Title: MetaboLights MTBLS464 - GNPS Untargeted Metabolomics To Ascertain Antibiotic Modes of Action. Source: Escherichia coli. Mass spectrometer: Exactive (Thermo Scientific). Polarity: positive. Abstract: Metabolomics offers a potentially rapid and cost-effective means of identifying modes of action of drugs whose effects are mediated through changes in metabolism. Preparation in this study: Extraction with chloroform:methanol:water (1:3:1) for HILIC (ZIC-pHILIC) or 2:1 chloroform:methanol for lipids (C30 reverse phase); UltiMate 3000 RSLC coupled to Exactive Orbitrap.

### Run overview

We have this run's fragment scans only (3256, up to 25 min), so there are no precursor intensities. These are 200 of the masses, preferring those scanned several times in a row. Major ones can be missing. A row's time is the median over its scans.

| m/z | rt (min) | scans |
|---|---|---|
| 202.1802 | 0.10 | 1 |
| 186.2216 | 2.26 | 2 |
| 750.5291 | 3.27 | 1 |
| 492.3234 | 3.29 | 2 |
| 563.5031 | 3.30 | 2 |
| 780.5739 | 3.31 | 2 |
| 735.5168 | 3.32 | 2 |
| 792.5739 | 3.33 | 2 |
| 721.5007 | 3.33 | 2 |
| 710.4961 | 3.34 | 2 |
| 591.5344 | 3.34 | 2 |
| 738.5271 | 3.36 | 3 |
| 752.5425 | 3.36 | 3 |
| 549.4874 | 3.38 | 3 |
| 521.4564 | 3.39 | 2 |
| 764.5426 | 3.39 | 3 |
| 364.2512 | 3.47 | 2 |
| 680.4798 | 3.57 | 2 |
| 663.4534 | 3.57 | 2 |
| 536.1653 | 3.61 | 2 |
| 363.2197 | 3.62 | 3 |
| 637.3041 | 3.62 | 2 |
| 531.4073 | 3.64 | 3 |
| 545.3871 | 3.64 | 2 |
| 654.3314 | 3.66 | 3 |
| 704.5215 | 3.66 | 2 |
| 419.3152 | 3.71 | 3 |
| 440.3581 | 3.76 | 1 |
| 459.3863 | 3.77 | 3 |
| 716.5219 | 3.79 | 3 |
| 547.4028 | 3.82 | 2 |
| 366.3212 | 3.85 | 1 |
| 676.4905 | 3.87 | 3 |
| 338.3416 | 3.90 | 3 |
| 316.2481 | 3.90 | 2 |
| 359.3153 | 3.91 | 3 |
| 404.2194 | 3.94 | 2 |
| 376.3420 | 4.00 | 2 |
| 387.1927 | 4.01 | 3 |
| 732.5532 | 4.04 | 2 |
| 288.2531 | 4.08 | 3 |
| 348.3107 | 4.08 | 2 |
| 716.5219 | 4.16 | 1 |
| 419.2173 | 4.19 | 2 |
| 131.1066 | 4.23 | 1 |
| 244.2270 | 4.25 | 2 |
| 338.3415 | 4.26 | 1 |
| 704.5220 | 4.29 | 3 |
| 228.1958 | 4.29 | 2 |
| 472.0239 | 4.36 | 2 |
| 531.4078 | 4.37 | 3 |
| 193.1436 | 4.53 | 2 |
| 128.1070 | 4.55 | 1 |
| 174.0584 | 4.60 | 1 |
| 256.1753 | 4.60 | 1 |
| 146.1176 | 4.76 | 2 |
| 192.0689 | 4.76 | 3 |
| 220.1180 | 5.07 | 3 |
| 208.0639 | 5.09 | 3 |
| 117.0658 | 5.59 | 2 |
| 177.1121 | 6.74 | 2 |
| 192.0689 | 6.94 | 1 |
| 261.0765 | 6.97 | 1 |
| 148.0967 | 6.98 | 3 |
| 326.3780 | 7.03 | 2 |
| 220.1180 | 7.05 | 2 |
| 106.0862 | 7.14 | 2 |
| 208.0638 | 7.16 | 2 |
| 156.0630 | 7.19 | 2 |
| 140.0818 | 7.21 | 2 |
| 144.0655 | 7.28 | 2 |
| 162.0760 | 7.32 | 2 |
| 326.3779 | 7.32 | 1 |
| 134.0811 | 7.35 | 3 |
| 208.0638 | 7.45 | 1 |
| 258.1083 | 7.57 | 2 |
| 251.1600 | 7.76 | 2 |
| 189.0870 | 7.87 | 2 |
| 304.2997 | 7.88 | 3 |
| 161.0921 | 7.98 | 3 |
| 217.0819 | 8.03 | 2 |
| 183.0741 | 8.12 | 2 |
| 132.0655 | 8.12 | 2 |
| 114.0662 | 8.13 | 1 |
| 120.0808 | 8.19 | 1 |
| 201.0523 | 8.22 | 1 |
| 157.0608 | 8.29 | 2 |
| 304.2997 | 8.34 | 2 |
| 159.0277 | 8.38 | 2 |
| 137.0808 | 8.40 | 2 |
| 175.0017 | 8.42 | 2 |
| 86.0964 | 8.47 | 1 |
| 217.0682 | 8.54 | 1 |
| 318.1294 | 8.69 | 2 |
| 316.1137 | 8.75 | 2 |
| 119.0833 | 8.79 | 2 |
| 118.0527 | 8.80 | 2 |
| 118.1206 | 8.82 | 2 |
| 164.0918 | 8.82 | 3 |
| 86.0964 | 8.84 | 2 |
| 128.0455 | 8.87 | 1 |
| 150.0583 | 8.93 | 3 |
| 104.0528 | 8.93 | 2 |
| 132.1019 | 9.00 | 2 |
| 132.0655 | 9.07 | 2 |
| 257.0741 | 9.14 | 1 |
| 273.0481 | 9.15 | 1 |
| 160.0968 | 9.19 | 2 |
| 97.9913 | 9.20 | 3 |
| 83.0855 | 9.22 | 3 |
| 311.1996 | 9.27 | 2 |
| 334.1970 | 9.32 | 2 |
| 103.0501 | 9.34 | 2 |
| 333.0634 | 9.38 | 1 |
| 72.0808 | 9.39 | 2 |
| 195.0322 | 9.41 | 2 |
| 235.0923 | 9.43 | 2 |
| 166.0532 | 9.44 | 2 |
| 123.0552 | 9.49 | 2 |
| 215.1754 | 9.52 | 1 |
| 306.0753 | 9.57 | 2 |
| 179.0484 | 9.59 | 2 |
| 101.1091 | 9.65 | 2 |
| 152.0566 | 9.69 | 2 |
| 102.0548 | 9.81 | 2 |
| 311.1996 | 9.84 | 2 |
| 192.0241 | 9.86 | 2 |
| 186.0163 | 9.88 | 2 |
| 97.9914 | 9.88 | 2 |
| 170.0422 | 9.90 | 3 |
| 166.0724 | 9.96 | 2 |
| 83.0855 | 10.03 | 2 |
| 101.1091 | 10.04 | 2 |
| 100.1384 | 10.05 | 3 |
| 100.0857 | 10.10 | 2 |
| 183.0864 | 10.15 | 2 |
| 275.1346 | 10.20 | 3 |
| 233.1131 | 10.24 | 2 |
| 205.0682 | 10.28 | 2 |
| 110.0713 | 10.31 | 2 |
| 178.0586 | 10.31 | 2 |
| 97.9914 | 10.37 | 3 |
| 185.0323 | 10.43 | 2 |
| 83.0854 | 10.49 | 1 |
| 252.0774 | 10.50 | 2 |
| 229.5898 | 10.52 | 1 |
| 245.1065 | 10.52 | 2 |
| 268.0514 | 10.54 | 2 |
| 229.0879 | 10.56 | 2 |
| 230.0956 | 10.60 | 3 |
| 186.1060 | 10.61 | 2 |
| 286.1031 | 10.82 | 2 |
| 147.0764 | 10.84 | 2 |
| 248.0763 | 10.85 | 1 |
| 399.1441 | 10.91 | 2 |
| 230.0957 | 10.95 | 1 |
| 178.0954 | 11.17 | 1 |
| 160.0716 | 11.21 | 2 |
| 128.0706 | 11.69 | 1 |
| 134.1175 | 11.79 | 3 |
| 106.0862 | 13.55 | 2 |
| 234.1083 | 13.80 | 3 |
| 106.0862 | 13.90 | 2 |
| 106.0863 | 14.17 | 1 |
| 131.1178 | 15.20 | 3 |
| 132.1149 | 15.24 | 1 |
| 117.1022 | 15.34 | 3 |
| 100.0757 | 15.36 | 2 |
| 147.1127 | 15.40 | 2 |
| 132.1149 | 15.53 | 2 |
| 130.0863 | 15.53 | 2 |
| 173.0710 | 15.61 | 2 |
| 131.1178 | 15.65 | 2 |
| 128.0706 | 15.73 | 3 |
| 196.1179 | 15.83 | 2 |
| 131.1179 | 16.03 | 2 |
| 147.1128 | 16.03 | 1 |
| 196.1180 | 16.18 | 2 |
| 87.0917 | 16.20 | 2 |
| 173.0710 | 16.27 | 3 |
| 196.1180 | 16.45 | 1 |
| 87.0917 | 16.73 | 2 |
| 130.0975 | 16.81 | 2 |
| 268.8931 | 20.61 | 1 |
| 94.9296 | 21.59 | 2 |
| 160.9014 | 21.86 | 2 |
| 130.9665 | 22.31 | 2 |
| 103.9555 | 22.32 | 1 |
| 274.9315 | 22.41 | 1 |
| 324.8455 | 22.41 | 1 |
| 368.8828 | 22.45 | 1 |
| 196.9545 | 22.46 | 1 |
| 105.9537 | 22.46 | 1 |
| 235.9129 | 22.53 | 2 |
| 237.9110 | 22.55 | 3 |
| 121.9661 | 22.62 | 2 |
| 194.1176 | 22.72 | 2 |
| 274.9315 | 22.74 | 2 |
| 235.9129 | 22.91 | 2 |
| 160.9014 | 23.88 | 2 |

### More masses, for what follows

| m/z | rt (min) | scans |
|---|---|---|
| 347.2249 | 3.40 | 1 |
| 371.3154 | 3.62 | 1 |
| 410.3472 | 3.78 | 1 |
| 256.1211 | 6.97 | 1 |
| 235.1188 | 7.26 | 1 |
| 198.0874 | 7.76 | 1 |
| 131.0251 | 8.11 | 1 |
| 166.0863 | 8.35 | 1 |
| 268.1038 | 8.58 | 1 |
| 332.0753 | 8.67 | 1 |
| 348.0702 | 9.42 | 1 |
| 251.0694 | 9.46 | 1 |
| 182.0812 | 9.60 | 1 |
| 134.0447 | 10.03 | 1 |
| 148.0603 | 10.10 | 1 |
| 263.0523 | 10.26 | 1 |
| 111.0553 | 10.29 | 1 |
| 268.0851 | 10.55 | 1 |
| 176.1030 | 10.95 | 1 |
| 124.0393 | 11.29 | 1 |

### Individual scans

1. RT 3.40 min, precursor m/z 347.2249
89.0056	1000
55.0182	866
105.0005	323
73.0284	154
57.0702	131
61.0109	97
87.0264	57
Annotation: Tentatively 3-(3-dodecoxy-3-oxopropyl)sulfanylpropanoic acid, CCCCCCCCCCCCOC(=O)CCSCCC(=O)O or a related isomer (C18H34O4S, [M+H]+). Estimated probability 0.60.
Annotated peaks:
  105.0005 C3H5O2S+
  89.0056 C3H5OS+
  87.0264 C4H7S+
  73.0284 C3H5O2+
  61.0109 C2H5S+
  57.0702 C4H9+
  55.0182 C3H3O+

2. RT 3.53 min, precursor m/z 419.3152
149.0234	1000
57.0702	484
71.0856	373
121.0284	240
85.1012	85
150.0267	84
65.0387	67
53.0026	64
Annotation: [M+H]+ of Diisononyl phthalate (C26H42O4); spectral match. CC(C)CCCCCCOC(=O)c1ccccc1C(=O)OCCCCCCC(C)C Stereochemistry is not determined.
Annotated peaks:
  149.0234 C8H5O3+
  121.0284 C7H5O2+
  85.1012 C6H13+
  71.0856 C5H11+
  65.0387 C5H5+
  57.0702 C4H9+

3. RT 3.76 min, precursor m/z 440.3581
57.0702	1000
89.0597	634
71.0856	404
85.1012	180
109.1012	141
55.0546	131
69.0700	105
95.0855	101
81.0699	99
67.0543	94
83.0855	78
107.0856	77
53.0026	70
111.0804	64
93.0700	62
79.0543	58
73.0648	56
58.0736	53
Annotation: Tentatively CCCCCCCCCCOCCOCCOCCOCCOCCOCCO or a related isomer (C22H46O7, [M+NH4]+). Estimated probability 0.57.
Annotated peaks:
  111.0804 C7H11O+
  109.1012 C8H13+
  107.0856 C8H11+
  95.0855 C7H11+
  93.0700 C7H9+
  89.0597 C4H9O2+
  85.1012 C6H13+
  83.0855 C6H11+
  81.0699 C6H9+
  79.0543 C6H7+
  73.0648 C4H9O+
  71.0856 C5H11+
  69.0700 C5H9+
  67.0543 C5H7+
  57.0702 C4H9+
  55.0546 C4H7+
  53.0026 C3HO+

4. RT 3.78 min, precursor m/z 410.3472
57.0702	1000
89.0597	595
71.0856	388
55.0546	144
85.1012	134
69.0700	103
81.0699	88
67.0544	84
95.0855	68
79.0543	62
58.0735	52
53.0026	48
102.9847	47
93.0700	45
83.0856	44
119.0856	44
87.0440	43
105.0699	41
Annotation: Tentatively 2-[2-[2-[2-(2-undecoxyethoxy)ethoxy]ethoxy]ethoxy]ethanol, CCCCCCCCCCCOCCOCCOCCOCCOCCO or a related isomer (C21H44O6, [M+NH4]+). Estimated probability 0.58.
Annotated peaks:
  119.0856 C9H11+
  105.0699 C8H9+
  95.0855 C7H11+
  93.0700 C7H9+
  87.0440 C4H7O2+
  85.1012 C6H13+
  83.0856 C6H11+
  81.0699 C6H9+
  79.0543 C6H7+
  71.0856 C5H11+
  69.0700 C5H9+
  67.0544 C5H7+
  57.0702 C4H9+
  55.0546 C4H7+
  53.0026 C3HO+

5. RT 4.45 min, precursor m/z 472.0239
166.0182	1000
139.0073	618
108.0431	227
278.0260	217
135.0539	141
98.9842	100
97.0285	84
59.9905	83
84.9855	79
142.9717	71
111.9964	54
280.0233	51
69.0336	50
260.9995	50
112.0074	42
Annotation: Tentatively 8-(4-chlorophenylthio)-cAMP, Nc1ncnc2c1nc(Sc1ccc(Cl)cc1)n2C1OC2COP(=O)(O)OC2C1O or a related isomer (C16H15ClN5O6PS, [M+H]+). Estimated probability 0.52. Likely class: Purine nucleotides.
Possible structures for C16H15ClN5O6PS [M+H]+ (probability):
  8-(4-chlorophenylthio)-cAMP, Nc1ncnc2c1nc(Sc1ccc(Cl)cc1)n2C1OC2COP(=O)(O)OC2C1O 0.48
  not listed 0.52
Annotated peaks:
  135.0539 C5H5N5+•
  111.9964 C3H2N3S+
  108.0431 C4H4N4+•
  84.9855 C2HN2S+
  69.0336 C4H5O+
  59.9905 CH2NS+

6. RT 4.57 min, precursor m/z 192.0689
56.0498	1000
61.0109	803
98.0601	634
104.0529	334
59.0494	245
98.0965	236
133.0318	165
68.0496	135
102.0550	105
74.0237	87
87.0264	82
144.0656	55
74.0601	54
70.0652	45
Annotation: Level 2: N-acetyl-dl-methionine | C7H13NO3S | [M+H]+ | CSCCC(NC(C)=O)C(=O)O.
Annotated peaks:
  144.0656 C6H10NO3+
  133.0318 C5H9O2S+ from *C(CCSC)C(=O)O
  104.0529 C4H10NS+
  102.0550 C4H8NO2+
  98.0965 C6H12N+
  98.0601 C5H8NO+
  87.0264 C4H7S+
  74.0601 C3H8NO+
  74.0237 C2H4NO2+
  68.0496 C4H6N+
  61.0109 C2H5S+
  56.0498 C3H6N+

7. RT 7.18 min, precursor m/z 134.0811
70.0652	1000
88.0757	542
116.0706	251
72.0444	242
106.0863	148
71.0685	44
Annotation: [M+H]+ of C5H11NO3: N,N-Bis(2-hydroxyethyl)formamide, O=CN(CCO)CCO, or an isomer much like it. Estimated probability 0.96. Likely class: Carboxylic acids and derivatives.
Possible structures for C5H11NO3 [M+H]+ (probability):
  N,N-Bis(2-hydroxyethyl)formamide, O=CN(CCO)CCO 0.29
  not listed 0.71
Annotated peaks:
  116.0706 C5H10NO2+
  106.0863 C4H12NO2+
  88.0757 C4H10NO+
  72.0444 C3H6NO+
  70.0652 C4H8N+

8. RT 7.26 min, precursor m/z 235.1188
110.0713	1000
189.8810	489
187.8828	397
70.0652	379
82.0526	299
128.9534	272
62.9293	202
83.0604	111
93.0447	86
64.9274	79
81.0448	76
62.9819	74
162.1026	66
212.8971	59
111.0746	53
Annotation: [M+H]+ of C11H14N4O2, probably Cyclo(his-pro), O=C1C(Cc2cnc[nH]2)N=C(O)C2CCCN12. This scan alone may not settle the call. Estimated probability 0.81.
Possible structures for C11H14N4O2 [M+H]+ (probability):
  Cyclo(his-pro), O=C1C(Cc2cnc[nH]2)N=C(O)C2CCCN12 0.81
  not listed 0.19
Annotated peaks:
  162.1026 C9H12N3+
  110.0713 C5H8N3+ histidine immonium
  93.0447 C5H5N2+
  83.0604 C4H7N2+ from *Cc1cnc[nH]1
  81.0448 C4H5N2+ from *Cc1cnc[nH]1
  70.0652 C4H8N+ pyrrolinium (proline/pyrrolidine immonium)

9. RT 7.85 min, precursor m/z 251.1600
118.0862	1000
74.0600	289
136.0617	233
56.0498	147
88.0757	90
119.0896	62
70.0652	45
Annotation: [M+H]+ of C10H22N2O5; best candidate, uncertain: O=C(CN(CCO)CCO)N(CCO)CCO. Estimated probability 0.52.
Possible structures for C10H22N2O5 [M+H]+ (probability):
  O=C(CN(CCO)CCO)N(CCO)CCO 0.52
  OCCN(C=C(CO)N(CO)CCO)CCO 0.11
  not listed 0.37
Annotated peaks:
  118.0862 C5H12NO2+
  88.0757 C4H10NO+
  74.0600 C3H8NO+
  70.0652 C4H8N+
  56.0498 C3H6N+

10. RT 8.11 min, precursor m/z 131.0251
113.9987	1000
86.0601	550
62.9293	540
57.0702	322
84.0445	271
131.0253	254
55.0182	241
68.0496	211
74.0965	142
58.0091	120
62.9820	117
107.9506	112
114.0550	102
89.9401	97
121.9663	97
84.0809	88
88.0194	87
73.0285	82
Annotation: [M+H]+ of C4H3FN2O2; best candidate, uncertain: 5-Fluorouracil, O=c1[nH]cc(F)c(=O)[nH]1. Some main peaks are unassigned, so the spectrum may be mixed.

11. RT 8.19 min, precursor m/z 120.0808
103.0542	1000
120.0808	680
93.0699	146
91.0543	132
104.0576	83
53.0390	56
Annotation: Level 2: Phenylethanolamine | C8H11NO | [M+H-H2O]+ | c1ccccc1C(O)CN.
Annotated peaks:
  120.0808 C8H10N+ (precursor)
  103.0542 C8H7+
  93.0699 C7H9+
  91.0543 C7H7+ benzyl/tropylium
  53.0390 C4H5+

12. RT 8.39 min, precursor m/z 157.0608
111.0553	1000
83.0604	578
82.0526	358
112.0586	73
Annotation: [M+H]+ of C6H8N2O3, probably O=C(O)C(O)Cc1c[nH]cn1. Estimated probability 0.80.
Possible structures for C6H8N2O3 [M+H]+ (probability):
  O=C(O)C(O)Cc1c[nH]cn1 0.80
  not listed 0.20
Annotated peaks:
  111.0553 C5H7N2O+
  83.0604 C4H7N2+ from *Cc1c[nH]cn1

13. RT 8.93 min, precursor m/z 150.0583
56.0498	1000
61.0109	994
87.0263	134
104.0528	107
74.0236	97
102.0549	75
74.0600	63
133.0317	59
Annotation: Putatively Methionine (C5H11NO2S, [M+H]+): CSCCC(N)C(=O)O.
Annotated peaks:
  133.0317 C5H9O2S+
  104.0528 C4H10NS+
  102.0549 C4H8NO2+
  87.0263 C4H7S+
  74.0600 C3H8NO+
  74.0236 C2H4NO2+
  61.0109 C2H5S+
  56.0498 C3H6N+

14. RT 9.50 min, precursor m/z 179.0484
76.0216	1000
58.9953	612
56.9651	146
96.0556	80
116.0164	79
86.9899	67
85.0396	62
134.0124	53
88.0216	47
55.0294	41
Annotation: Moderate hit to Cys-gly, NC(CS)C(=O)NCC(=O)O; C5H10N2O3S as [M+H]+. The formula is firmer than the structure.
Annotated peaks:
  116.0164 C4H6NOS+
  88.0216 C3H6NS+
  86.9899 C3H3OS+
  76.0216 C2H6NS+
  58.9953 C2H3S+

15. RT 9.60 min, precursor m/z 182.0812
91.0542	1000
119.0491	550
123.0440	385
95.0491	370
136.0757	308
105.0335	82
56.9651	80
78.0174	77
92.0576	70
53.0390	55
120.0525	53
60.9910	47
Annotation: [M+H]+ of Tyrosine (C9H11NO3); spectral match. NC(Cc1ccc(O)cc1)C(=O)O.
Annotated peaks:
  136.0757 C8H10NO+ tyrosine immonium
  123.0440 C7H7O2+
  119.0491 C8H7O+
  95.0491 C6H7O+ from *c1ccc(O)cc1
  91.0542 C7H7+ benzyl/tropylium

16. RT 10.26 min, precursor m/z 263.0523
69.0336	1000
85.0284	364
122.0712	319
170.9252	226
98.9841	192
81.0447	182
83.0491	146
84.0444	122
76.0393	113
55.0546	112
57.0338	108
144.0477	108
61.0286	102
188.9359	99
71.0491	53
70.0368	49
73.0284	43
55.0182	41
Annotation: [M+H]+ of C6H15O9P; best candidate, uncertain: Sorbitol-6-phosphate, O=P(O)(O)OCC(O)C(O)C(O)C(O)CO. Estimated probability 0.56.
Possible structures for C6H15O9P [M+H]+ (probability):
  Sorbitol-6-phosphate, O=P(O)(O)OCC(O)C(O)C(O)C(O)CO 0.56
  glucitol 3-phosphate, O=P(O)(O)OC(C(O)CO)C(O)C(O)CO 0.09
  O=P(O)(O)OC(CO)C(O)C(O)C(O)CO 0.07
  not listed 0.28
Annotated peaks:
  98.9841 H4O4P+
  85.0284 C4H5O2+
  83.0491 C5H7O+
  73.0284 C3H5O2+
  71.0491 C4H7O+
  69.0336 C4H5O+
  61.0286 C2H5O2+
  57.0338 C3H5O+
  55.0546 C4H7+
  55.0182 C3H3O+

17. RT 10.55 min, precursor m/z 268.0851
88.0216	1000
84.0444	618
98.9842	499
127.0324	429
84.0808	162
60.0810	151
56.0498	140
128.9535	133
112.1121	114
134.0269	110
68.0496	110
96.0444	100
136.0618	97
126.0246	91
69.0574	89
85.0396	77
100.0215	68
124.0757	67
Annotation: Likely S-Ribosyl-homocysteine, NC(CCSCC1OC(O)C(O)C1O)C(=O)O or a close isomer (C9H17NO6S, [M+H]+). Estimated probability 0.71.
Annotated peaks:
  134.0269 C4H8NO2S+
  124.0757 C7H10NO+
  112.1121 C7H14N+
  100.0215 C4H6NS+
  96.0444 C5H6NO+
  88.0216 C3H6NS+
  84.0808 C5H10N+
  84.0444 C4H6NO+
  68.0496 C4H6N+
  60.0810 C3H10N+
  56.0498 C3H6N+

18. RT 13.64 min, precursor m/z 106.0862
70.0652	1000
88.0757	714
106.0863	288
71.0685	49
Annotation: Putatively Diethanolamine (C4H11NO2, [M+H]+): OCCNCCO Regioisomers cannot be ruled out by MS2.
Annotated peaks:
  106.0863 C4H12NO2+ (precursor)
  88.0757 C4H10NO+
  70.0652 C4H8N+

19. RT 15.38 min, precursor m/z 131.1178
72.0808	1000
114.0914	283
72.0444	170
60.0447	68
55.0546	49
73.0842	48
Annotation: N-acetylputrescine, C6H14N2O, [M+H]+, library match (level 2). SMILES CC(=O)NCCCCN.
Annotated peaks:
  114.0914 C6H12NO+
  72.0808 C4H10N+ from *CCCCN
  72.0444 C3H6NO+
  60.0447 C2H6NO+
  55.0546 C4H7+

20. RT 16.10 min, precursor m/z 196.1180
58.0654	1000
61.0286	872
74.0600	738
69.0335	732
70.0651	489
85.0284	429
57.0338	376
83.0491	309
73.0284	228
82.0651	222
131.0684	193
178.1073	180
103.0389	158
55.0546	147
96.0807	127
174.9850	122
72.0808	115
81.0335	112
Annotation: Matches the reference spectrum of meglumine. Formula C7H17NO5, ion [M+H]+, structure CNCC(O)C(O)C(O)C(O)CO.
Annotated peaks:
  178.1073 C7H16NO4+
  103.0389 C4H7O3+
  96.0807 C6H10N+
  85.0284 C4H5O2+
  83.0491 C5H7O+
  82.0651 C5H8N+
  81.0335 C5H5O+
  74.0600 C3H8NO+
  73.0284 C3H5O2+
  70.0651 C4H8N+
  69.0335 C4H5O+
  61.0286 C2H5O2+
  58.0654 C3H8N+
  57.0338 C3H5O+
  55.0546 C4H7+

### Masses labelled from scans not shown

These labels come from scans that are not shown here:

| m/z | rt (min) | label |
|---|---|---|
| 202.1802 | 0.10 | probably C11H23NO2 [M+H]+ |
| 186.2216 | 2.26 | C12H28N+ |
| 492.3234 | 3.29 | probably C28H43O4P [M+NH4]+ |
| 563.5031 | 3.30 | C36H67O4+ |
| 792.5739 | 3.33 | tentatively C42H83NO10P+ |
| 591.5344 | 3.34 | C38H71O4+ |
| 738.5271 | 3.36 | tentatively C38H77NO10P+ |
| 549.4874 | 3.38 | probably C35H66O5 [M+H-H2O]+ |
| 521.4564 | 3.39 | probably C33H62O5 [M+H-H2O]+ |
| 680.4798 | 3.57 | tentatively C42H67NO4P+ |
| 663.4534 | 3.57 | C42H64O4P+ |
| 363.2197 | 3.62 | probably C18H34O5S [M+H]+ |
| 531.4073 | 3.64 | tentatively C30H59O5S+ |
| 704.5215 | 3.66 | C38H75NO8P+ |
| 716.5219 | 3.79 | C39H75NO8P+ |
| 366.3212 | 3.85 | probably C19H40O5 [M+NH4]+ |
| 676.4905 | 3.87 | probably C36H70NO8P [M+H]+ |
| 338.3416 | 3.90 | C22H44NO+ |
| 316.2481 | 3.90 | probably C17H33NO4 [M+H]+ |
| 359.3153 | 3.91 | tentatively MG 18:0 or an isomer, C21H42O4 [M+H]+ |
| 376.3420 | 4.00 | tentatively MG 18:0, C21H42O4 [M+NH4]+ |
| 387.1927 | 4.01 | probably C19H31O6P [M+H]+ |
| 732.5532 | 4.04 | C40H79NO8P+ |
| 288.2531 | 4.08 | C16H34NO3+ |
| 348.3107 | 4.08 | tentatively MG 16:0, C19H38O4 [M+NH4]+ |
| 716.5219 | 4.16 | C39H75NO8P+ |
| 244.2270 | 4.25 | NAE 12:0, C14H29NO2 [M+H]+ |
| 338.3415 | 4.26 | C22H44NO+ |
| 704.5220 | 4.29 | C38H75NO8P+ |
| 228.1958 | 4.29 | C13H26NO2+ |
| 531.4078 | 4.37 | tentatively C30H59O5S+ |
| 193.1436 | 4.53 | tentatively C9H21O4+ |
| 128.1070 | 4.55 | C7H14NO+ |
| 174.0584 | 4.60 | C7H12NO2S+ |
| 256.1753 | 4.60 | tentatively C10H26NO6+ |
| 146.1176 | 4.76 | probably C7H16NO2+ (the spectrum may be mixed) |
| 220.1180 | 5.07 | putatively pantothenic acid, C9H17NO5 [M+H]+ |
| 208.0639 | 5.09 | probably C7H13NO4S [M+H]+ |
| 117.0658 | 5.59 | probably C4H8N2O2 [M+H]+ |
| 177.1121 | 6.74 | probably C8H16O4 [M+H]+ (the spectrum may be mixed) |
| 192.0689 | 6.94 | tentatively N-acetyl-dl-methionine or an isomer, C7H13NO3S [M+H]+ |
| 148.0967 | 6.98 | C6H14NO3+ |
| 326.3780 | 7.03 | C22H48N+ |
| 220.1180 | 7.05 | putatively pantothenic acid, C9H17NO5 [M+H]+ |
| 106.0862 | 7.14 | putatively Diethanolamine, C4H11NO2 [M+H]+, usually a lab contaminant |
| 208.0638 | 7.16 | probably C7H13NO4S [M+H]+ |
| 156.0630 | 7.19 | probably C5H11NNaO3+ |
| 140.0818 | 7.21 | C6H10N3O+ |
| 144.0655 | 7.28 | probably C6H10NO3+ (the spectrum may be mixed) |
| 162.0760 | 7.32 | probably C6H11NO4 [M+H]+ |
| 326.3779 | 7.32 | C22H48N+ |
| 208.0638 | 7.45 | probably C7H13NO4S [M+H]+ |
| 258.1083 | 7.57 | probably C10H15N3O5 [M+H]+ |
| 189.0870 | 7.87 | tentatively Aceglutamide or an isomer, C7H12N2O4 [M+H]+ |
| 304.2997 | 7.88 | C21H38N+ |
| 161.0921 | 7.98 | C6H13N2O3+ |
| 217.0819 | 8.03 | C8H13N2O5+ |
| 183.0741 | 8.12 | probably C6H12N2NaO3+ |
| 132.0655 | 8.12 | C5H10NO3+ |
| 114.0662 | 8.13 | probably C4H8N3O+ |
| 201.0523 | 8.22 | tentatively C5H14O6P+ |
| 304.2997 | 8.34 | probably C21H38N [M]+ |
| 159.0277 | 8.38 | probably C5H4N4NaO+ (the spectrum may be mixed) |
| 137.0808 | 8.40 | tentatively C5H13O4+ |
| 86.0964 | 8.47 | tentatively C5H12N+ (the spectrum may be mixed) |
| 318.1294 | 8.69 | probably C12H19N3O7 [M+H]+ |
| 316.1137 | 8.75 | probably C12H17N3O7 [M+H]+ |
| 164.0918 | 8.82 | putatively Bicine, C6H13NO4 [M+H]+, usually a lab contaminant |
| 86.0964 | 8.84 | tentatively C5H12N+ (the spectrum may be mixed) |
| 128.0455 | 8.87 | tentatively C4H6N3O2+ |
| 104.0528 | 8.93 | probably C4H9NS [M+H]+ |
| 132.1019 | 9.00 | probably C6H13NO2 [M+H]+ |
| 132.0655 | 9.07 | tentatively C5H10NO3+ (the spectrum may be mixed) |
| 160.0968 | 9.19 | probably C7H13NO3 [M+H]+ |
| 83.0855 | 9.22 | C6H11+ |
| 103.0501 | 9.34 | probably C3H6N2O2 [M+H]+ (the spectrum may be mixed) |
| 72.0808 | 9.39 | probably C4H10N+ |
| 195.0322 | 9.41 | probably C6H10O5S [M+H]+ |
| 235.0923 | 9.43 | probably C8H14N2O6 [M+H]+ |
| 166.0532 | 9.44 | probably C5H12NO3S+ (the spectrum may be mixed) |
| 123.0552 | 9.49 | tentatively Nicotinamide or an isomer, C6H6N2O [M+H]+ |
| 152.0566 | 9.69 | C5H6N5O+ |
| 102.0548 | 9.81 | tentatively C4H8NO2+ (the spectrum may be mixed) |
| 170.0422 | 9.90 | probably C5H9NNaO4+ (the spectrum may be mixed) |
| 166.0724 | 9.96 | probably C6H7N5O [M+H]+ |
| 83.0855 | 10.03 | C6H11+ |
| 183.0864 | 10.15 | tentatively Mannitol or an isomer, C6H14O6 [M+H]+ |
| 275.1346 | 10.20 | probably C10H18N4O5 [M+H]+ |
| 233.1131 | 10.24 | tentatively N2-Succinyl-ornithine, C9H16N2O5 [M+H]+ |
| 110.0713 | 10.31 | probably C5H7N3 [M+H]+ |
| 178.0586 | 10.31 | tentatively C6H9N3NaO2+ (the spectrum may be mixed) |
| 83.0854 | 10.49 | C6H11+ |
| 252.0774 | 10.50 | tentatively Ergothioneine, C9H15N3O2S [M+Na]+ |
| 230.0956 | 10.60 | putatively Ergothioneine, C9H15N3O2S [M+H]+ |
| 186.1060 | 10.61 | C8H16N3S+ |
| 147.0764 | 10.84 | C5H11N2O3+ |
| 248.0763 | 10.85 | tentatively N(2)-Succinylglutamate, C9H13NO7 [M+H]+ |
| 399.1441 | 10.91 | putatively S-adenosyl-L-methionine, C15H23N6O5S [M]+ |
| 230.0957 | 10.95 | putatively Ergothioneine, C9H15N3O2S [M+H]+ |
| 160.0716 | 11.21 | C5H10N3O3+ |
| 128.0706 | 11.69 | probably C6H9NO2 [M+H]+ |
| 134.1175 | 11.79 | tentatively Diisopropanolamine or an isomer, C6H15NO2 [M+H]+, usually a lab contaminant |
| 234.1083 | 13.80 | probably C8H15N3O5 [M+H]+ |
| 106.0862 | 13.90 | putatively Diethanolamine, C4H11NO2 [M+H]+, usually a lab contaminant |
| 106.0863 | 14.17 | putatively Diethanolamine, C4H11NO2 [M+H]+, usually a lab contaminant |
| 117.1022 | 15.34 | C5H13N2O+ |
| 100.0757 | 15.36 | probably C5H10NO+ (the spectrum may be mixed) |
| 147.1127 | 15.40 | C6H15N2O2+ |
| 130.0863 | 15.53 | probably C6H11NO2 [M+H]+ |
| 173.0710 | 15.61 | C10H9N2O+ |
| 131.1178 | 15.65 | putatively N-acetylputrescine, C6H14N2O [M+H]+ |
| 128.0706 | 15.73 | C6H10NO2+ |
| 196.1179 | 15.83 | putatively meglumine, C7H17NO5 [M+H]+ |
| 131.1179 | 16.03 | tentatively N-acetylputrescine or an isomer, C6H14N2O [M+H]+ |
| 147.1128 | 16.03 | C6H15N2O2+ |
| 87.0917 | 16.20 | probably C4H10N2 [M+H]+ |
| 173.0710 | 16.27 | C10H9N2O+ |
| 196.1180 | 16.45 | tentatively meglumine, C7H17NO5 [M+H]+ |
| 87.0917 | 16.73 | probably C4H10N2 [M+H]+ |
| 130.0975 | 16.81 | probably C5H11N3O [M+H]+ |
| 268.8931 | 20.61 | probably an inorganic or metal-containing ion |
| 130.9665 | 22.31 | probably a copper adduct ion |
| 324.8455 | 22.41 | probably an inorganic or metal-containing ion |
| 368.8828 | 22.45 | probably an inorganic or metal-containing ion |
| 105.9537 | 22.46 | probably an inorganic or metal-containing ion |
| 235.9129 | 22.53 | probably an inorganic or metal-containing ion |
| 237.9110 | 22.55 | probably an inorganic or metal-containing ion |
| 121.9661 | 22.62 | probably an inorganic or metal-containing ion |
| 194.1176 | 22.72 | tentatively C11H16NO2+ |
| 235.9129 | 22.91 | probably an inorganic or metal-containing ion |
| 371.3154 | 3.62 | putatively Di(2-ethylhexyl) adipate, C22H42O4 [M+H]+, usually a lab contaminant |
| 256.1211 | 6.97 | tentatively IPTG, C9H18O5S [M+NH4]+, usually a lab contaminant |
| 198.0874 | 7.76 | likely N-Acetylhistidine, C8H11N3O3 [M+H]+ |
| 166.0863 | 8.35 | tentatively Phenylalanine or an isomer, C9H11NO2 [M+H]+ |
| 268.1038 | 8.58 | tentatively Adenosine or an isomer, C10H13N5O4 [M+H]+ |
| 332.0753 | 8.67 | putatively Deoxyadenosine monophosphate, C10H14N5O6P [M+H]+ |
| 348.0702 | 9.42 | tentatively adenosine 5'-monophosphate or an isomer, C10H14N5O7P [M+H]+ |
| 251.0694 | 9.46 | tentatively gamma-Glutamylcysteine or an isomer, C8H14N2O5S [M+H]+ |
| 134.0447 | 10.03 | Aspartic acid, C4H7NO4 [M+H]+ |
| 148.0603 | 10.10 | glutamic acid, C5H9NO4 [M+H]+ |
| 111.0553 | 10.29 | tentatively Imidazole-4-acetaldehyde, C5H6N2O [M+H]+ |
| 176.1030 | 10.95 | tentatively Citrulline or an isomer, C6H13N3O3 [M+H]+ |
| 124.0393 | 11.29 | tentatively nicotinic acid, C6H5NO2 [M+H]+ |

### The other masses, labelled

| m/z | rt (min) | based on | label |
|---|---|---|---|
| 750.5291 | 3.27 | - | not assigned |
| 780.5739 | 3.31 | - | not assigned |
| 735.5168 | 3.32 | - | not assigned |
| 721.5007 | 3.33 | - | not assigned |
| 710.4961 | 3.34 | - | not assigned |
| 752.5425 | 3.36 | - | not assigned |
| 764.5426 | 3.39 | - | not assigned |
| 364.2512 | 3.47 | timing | probably [M+NH4]+ of the molecule that gives 347.2249 (C18H34O4S), usually a lab contaminant |
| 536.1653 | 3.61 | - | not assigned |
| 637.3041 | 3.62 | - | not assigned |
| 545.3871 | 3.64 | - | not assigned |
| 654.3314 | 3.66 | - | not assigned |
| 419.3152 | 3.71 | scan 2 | putatively Diisononyl phthalate or an isomer, C26H42O4 [M+H]+, usually a lab contaminant |
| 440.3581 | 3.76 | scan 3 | tentatively CCCCCCCCCCOCCOCCOCCOCCOCCOCCO or an isomer, C22H46O7 [M+NH4]+, usually a lab contaminant |
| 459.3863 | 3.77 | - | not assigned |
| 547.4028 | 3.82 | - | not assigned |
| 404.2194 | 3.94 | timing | probably [M+NH4]+ of the molecule that gives 387.1927 (C19H31O6P) |
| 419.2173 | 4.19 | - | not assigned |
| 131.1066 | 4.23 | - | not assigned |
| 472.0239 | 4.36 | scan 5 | tentatively 8-(4-chlorophenylthio)-cAMP or an isomer, C16H15ClN5O6PS [M+H]+ |
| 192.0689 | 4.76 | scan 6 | putatively N-acetyl-dl-methionine, C7H13NO3S [M+H]+ |
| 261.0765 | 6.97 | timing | probably [M+Na]+ of the molecule that gives 256.1211 (tentatively IPTG), usually a lab contaminant |
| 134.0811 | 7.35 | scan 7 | N,N-Bis(2-hydroxyethyl)formamide or an isomer, C5H11NO3 [M+H]+, usually a lab contaminant |
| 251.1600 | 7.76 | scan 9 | tentatively O=C(CN(CCO)CCO)N(CCO)CCO, C10H22N2O5 [M+H]+ |
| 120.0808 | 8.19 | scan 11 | putatively Phenylethanolamine, C8H11NO [M+H-H2O]+ |
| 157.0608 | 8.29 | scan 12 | likely O=C(O)C(O)Cc1c[nH]cn1, C6H8N2O3 [M+H]+ |
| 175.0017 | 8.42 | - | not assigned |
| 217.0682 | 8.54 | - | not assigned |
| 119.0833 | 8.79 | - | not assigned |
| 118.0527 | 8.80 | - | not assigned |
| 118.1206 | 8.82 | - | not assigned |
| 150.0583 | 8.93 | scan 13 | putatively Methionine, C5H11NO2S [M+H]+ |
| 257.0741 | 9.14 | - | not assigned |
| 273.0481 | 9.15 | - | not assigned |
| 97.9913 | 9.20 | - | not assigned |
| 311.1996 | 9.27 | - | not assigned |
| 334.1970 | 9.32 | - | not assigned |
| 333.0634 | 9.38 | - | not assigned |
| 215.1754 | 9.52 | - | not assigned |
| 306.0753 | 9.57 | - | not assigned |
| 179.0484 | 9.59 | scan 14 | tentatively Cys-gly or an isomer, C5H10N2O3S [M+H]+ |
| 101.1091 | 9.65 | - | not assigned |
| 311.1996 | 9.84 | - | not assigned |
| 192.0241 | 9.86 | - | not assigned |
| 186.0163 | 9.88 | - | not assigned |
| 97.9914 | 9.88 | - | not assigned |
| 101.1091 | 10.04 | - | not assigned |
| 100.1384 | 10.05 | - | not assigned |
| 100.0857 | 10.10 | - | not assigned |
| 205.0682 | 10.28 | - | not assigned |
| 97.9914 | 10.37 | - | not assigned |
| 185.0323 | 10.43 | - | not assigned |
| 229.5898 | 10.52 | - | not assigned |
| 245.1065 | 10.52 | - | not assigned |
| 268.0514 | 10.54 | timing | probably [M+K]+ of the molecule that gives 230.0956 (putatively Ergothioneine) |
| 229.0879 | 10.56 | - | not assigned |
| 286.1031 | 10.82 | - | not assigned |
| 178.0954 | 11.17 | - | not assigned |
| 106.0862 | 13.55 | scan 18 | putatively Diethanolamine, C4H11NO2 [M+H]+, usually a lab contaminant |
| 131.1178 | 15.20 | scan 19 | putatively N-acetylputrescine, C6H14N2O [M+H]+ |
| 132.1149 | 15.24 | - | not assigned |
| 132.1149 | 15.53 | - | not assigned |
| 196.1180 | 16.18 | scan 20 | putatively meglumine, C7H17NO5 [M+H]+ |
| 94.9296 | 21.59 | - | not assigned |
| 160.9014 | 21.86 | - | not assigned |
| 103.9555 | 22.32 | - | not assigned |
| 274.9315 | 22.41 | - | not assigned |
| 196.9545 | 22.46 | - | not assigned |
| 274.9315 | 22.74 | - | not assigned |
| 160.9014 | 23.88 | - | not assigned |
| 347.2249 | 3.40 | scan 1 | tentatively 3-(3-dodecoxy-3-oxopropyl)sulfanylpropanoic acid or an isomer, C18H34O4S [M+H]+, usually a lab contaminant |
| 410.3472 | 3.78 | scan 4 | tentatively 2-[2-[2-[2-(2-undecoxyethoxy)ethoxy]ethoxy]ethoxy]ethanol or an isomer, C21H44O6 [M+NH4]+, usually a lab contaminant |
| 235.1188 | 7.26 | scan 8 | likely Cyclo(his-pro), C11H14N4O2 [M+H]+ |
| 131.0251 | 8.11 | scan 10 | tentatively 5-Fluorouracil, C4H3FN2O2 [M+H]+ (the spectrum may be mixed) |
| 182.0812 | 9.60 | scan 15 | putatively Tyrosine, C9H11NO3 [M+H]+ |
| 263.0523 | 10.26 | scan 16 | tentatively Sorbitol-6-phosphate, C6H15O9P [M+H]+ |
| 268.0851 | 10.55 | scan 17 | likely S-Ribosyl-homocysteine or an isomer, C9H17NO6S [M+H]+ |

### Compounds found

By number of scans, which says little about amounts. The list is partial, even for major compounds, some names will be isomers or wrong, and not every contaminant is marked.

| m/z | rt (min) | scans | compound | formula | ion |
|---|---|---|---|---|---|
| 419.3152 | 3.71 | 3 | putatively Diisononyl phthalate or an isomer, usually a lab contaminant | C26H42O4 | [M+H]+ |
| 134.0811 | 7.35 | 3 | N,N-Bis(2-hydroxyethyl)formamide or an isomer, usually a lab contaminant | C5H11NO3 | [M+H]+ |
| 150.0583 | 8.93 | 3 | putatively Methionine | C5H11NO2S | [M+H]+ |
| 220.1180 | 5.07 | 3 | putatively pantothenic acid | C9H17NO5 | [M+H]+ |
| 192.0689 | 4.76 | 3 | putatively N-acetyl-dl-methionine | C7H13NO3S | [M+H]+ |
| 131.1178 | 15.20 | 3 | putatively N-acetylputrescine | C6H14N2O | [M+H]+ |
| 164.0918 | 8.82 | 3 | putatively Bicine, usually a lab contaminant | C6H13NO4 | [M+H]+ |
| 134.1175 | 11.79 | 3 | tentatively Diisopropanolamine or an isomer, usually a lab contaminant | C6H15NO2 | [M+H]+ |
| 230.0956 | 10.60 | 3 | putatively Ergothioneine | C9H15N3O2S | [M+H]+ |
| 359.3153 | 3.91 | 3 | tentatively MG 18:0 or an isomer | C21H42O4 | [M+H]+ |
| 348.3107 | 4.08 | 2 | tentatively MG 16:0 | C19H38O4 | [M+NH4]+ |
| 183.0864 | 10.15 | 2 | tentatively Mannitol or an isomer | C6H14O6 | [M+H]+ |
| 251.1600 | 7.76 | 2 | tentatively O=C(CN(CCO)CCO)N(CCO)CCO | C10H22N2O5 | [M+H]+ |
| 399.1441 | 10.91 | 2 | putatively S-adenosyl-L-methionine | C15H23N6O5S | [M]+ |
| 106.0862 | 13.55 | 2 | putatively Diethanolamine, usually a lab contaminant | C4H11NO2 | [M+H]+ |
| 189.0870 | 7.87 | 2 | tentatively Aceglutamide or an isomer | C7H12N2O4 | [M+H]+ |
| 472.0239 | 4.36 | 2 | tentatively 8-(4-chlorophenylthio)-cAMP or an isomer | C16H15ClN5O6PS | [M+H]+ |
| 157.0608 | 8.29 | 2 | likely O=C(O)C(O)Cc1c[nH]cn1 | C6H8N2O3 | [M+H]+ |
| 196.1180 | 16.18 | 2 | putatively meglumine | C7H17NO5 | [M+H]+ |
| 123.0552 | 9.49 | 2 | tentatively Nicotinamide or an isomer | C6H6N2O | [M+H]+ |
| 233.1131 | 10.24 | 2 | tentatively N2-Succinyl-ornithine | C9H16N2O5 | [M+H]+ |
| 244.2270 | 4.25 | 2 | NAE 12:0 | C14H29NO2 | [M+H]+ |
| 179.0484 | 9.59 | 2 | tentatively Cys-gly or an isomer | C5H10N2O3S | [M+H]+ |
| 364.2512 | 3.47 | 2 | tentatively 3-(3-dodecoxy-3-oxopropyl)sulfanylpropanoic acid or an isomer, usually a lab contaminant | C18H34O4S | probably [M+NH4]+ |
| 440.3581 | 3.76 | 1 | tentatively CCCCCCCCCCOCCOCCOCCOCCOCCOCCO or an isomer, usually a lab contaminant | C22H46O7 | [M+NH4]+ |
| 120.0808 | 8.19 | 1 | putatively Phenylethanolamine | C8H11NO | [M+H-H2O]+ |
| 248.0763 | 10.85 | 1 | tentatively N(2)-Succinylglutamate | C9H13NO7 | [M+H]+ |
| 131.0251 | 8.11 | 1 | tentatively 5-Fluorouracil (the spectrum may be mixed) | C4H3FN2O2 | [M+H]+ |
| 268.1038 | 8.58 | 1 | tentatively Adenosine or an isomer | C10H13N5O4 | [M+H]+ |
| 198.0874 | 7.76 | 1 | likely N-Acetylhistidine | C8H11N3O3 | [M+H]+ |
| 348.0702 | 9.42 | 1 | tentatively adenosine 5'-monophosphate or an isomer | C10H14N5O7P | [M+H]+ |
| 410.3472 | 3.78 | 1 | tentatively 2-[2-[2-[2-(2-undecoxyethoxy)ethoxy]ethoxy]ethoxy]ethanol or an isomer, usually a lab contaminant | C21H44O6 | [M+NH4]+ |
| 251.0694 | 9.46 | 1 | tentatively gamma-Glutamylcysteine or an isomer | C8H14N2O5S | [M+H]+ |
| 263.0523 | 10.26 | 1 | tentatively Sorbitol-6-phosphate | C6H15O9P | [M+H]+ |
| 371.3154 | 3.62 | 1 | putatively Di(2-ethylhexyl) adipate, usually a lab contaminant | C22H42O4 | [M+H]+ |
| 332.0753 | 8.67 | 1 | putatively Deoxyadenosine monophosphate | C10H14N5O6P | [M+H]+ |
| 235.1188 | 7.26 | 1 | likely Cyclo(his-pro) | C11H14N4O2 | [M+H]+ |
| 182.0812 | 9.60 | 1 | putatively Tyrosine | C9H11NO3 | [M+H]+ |
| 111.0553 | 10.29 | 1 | tentatively Imidazole-4-acetaldehyde | C5H6N2O | [M+H]+ |
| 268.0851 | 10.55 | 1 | likely S-Ribosyl-homocysteine or an isomer | C9H17NO6S | [M+H]+ |
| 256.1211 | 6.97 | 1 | tentatively IPTG, usually a lab contaminant | C9H18O5S | [M+NH4]+ |
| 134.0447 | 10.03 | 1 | Aspartic acid | C4H7NO4 | [M+H]+ |
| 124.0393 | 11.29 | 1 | tentatively nicotinic acid | C6H5NO2 | [M+H]+ |
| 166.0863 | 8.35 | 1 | tentatively Phenylalanine or an isomer | C9H11NO2 | [M+H]+ |
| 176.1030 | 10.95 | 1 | tentatively Citrulline or an isomer | C6H13N3O3 | [M+H]+ |
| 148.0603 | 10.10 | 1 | glutamic acid | C5H9NO4 | [M+H]+ |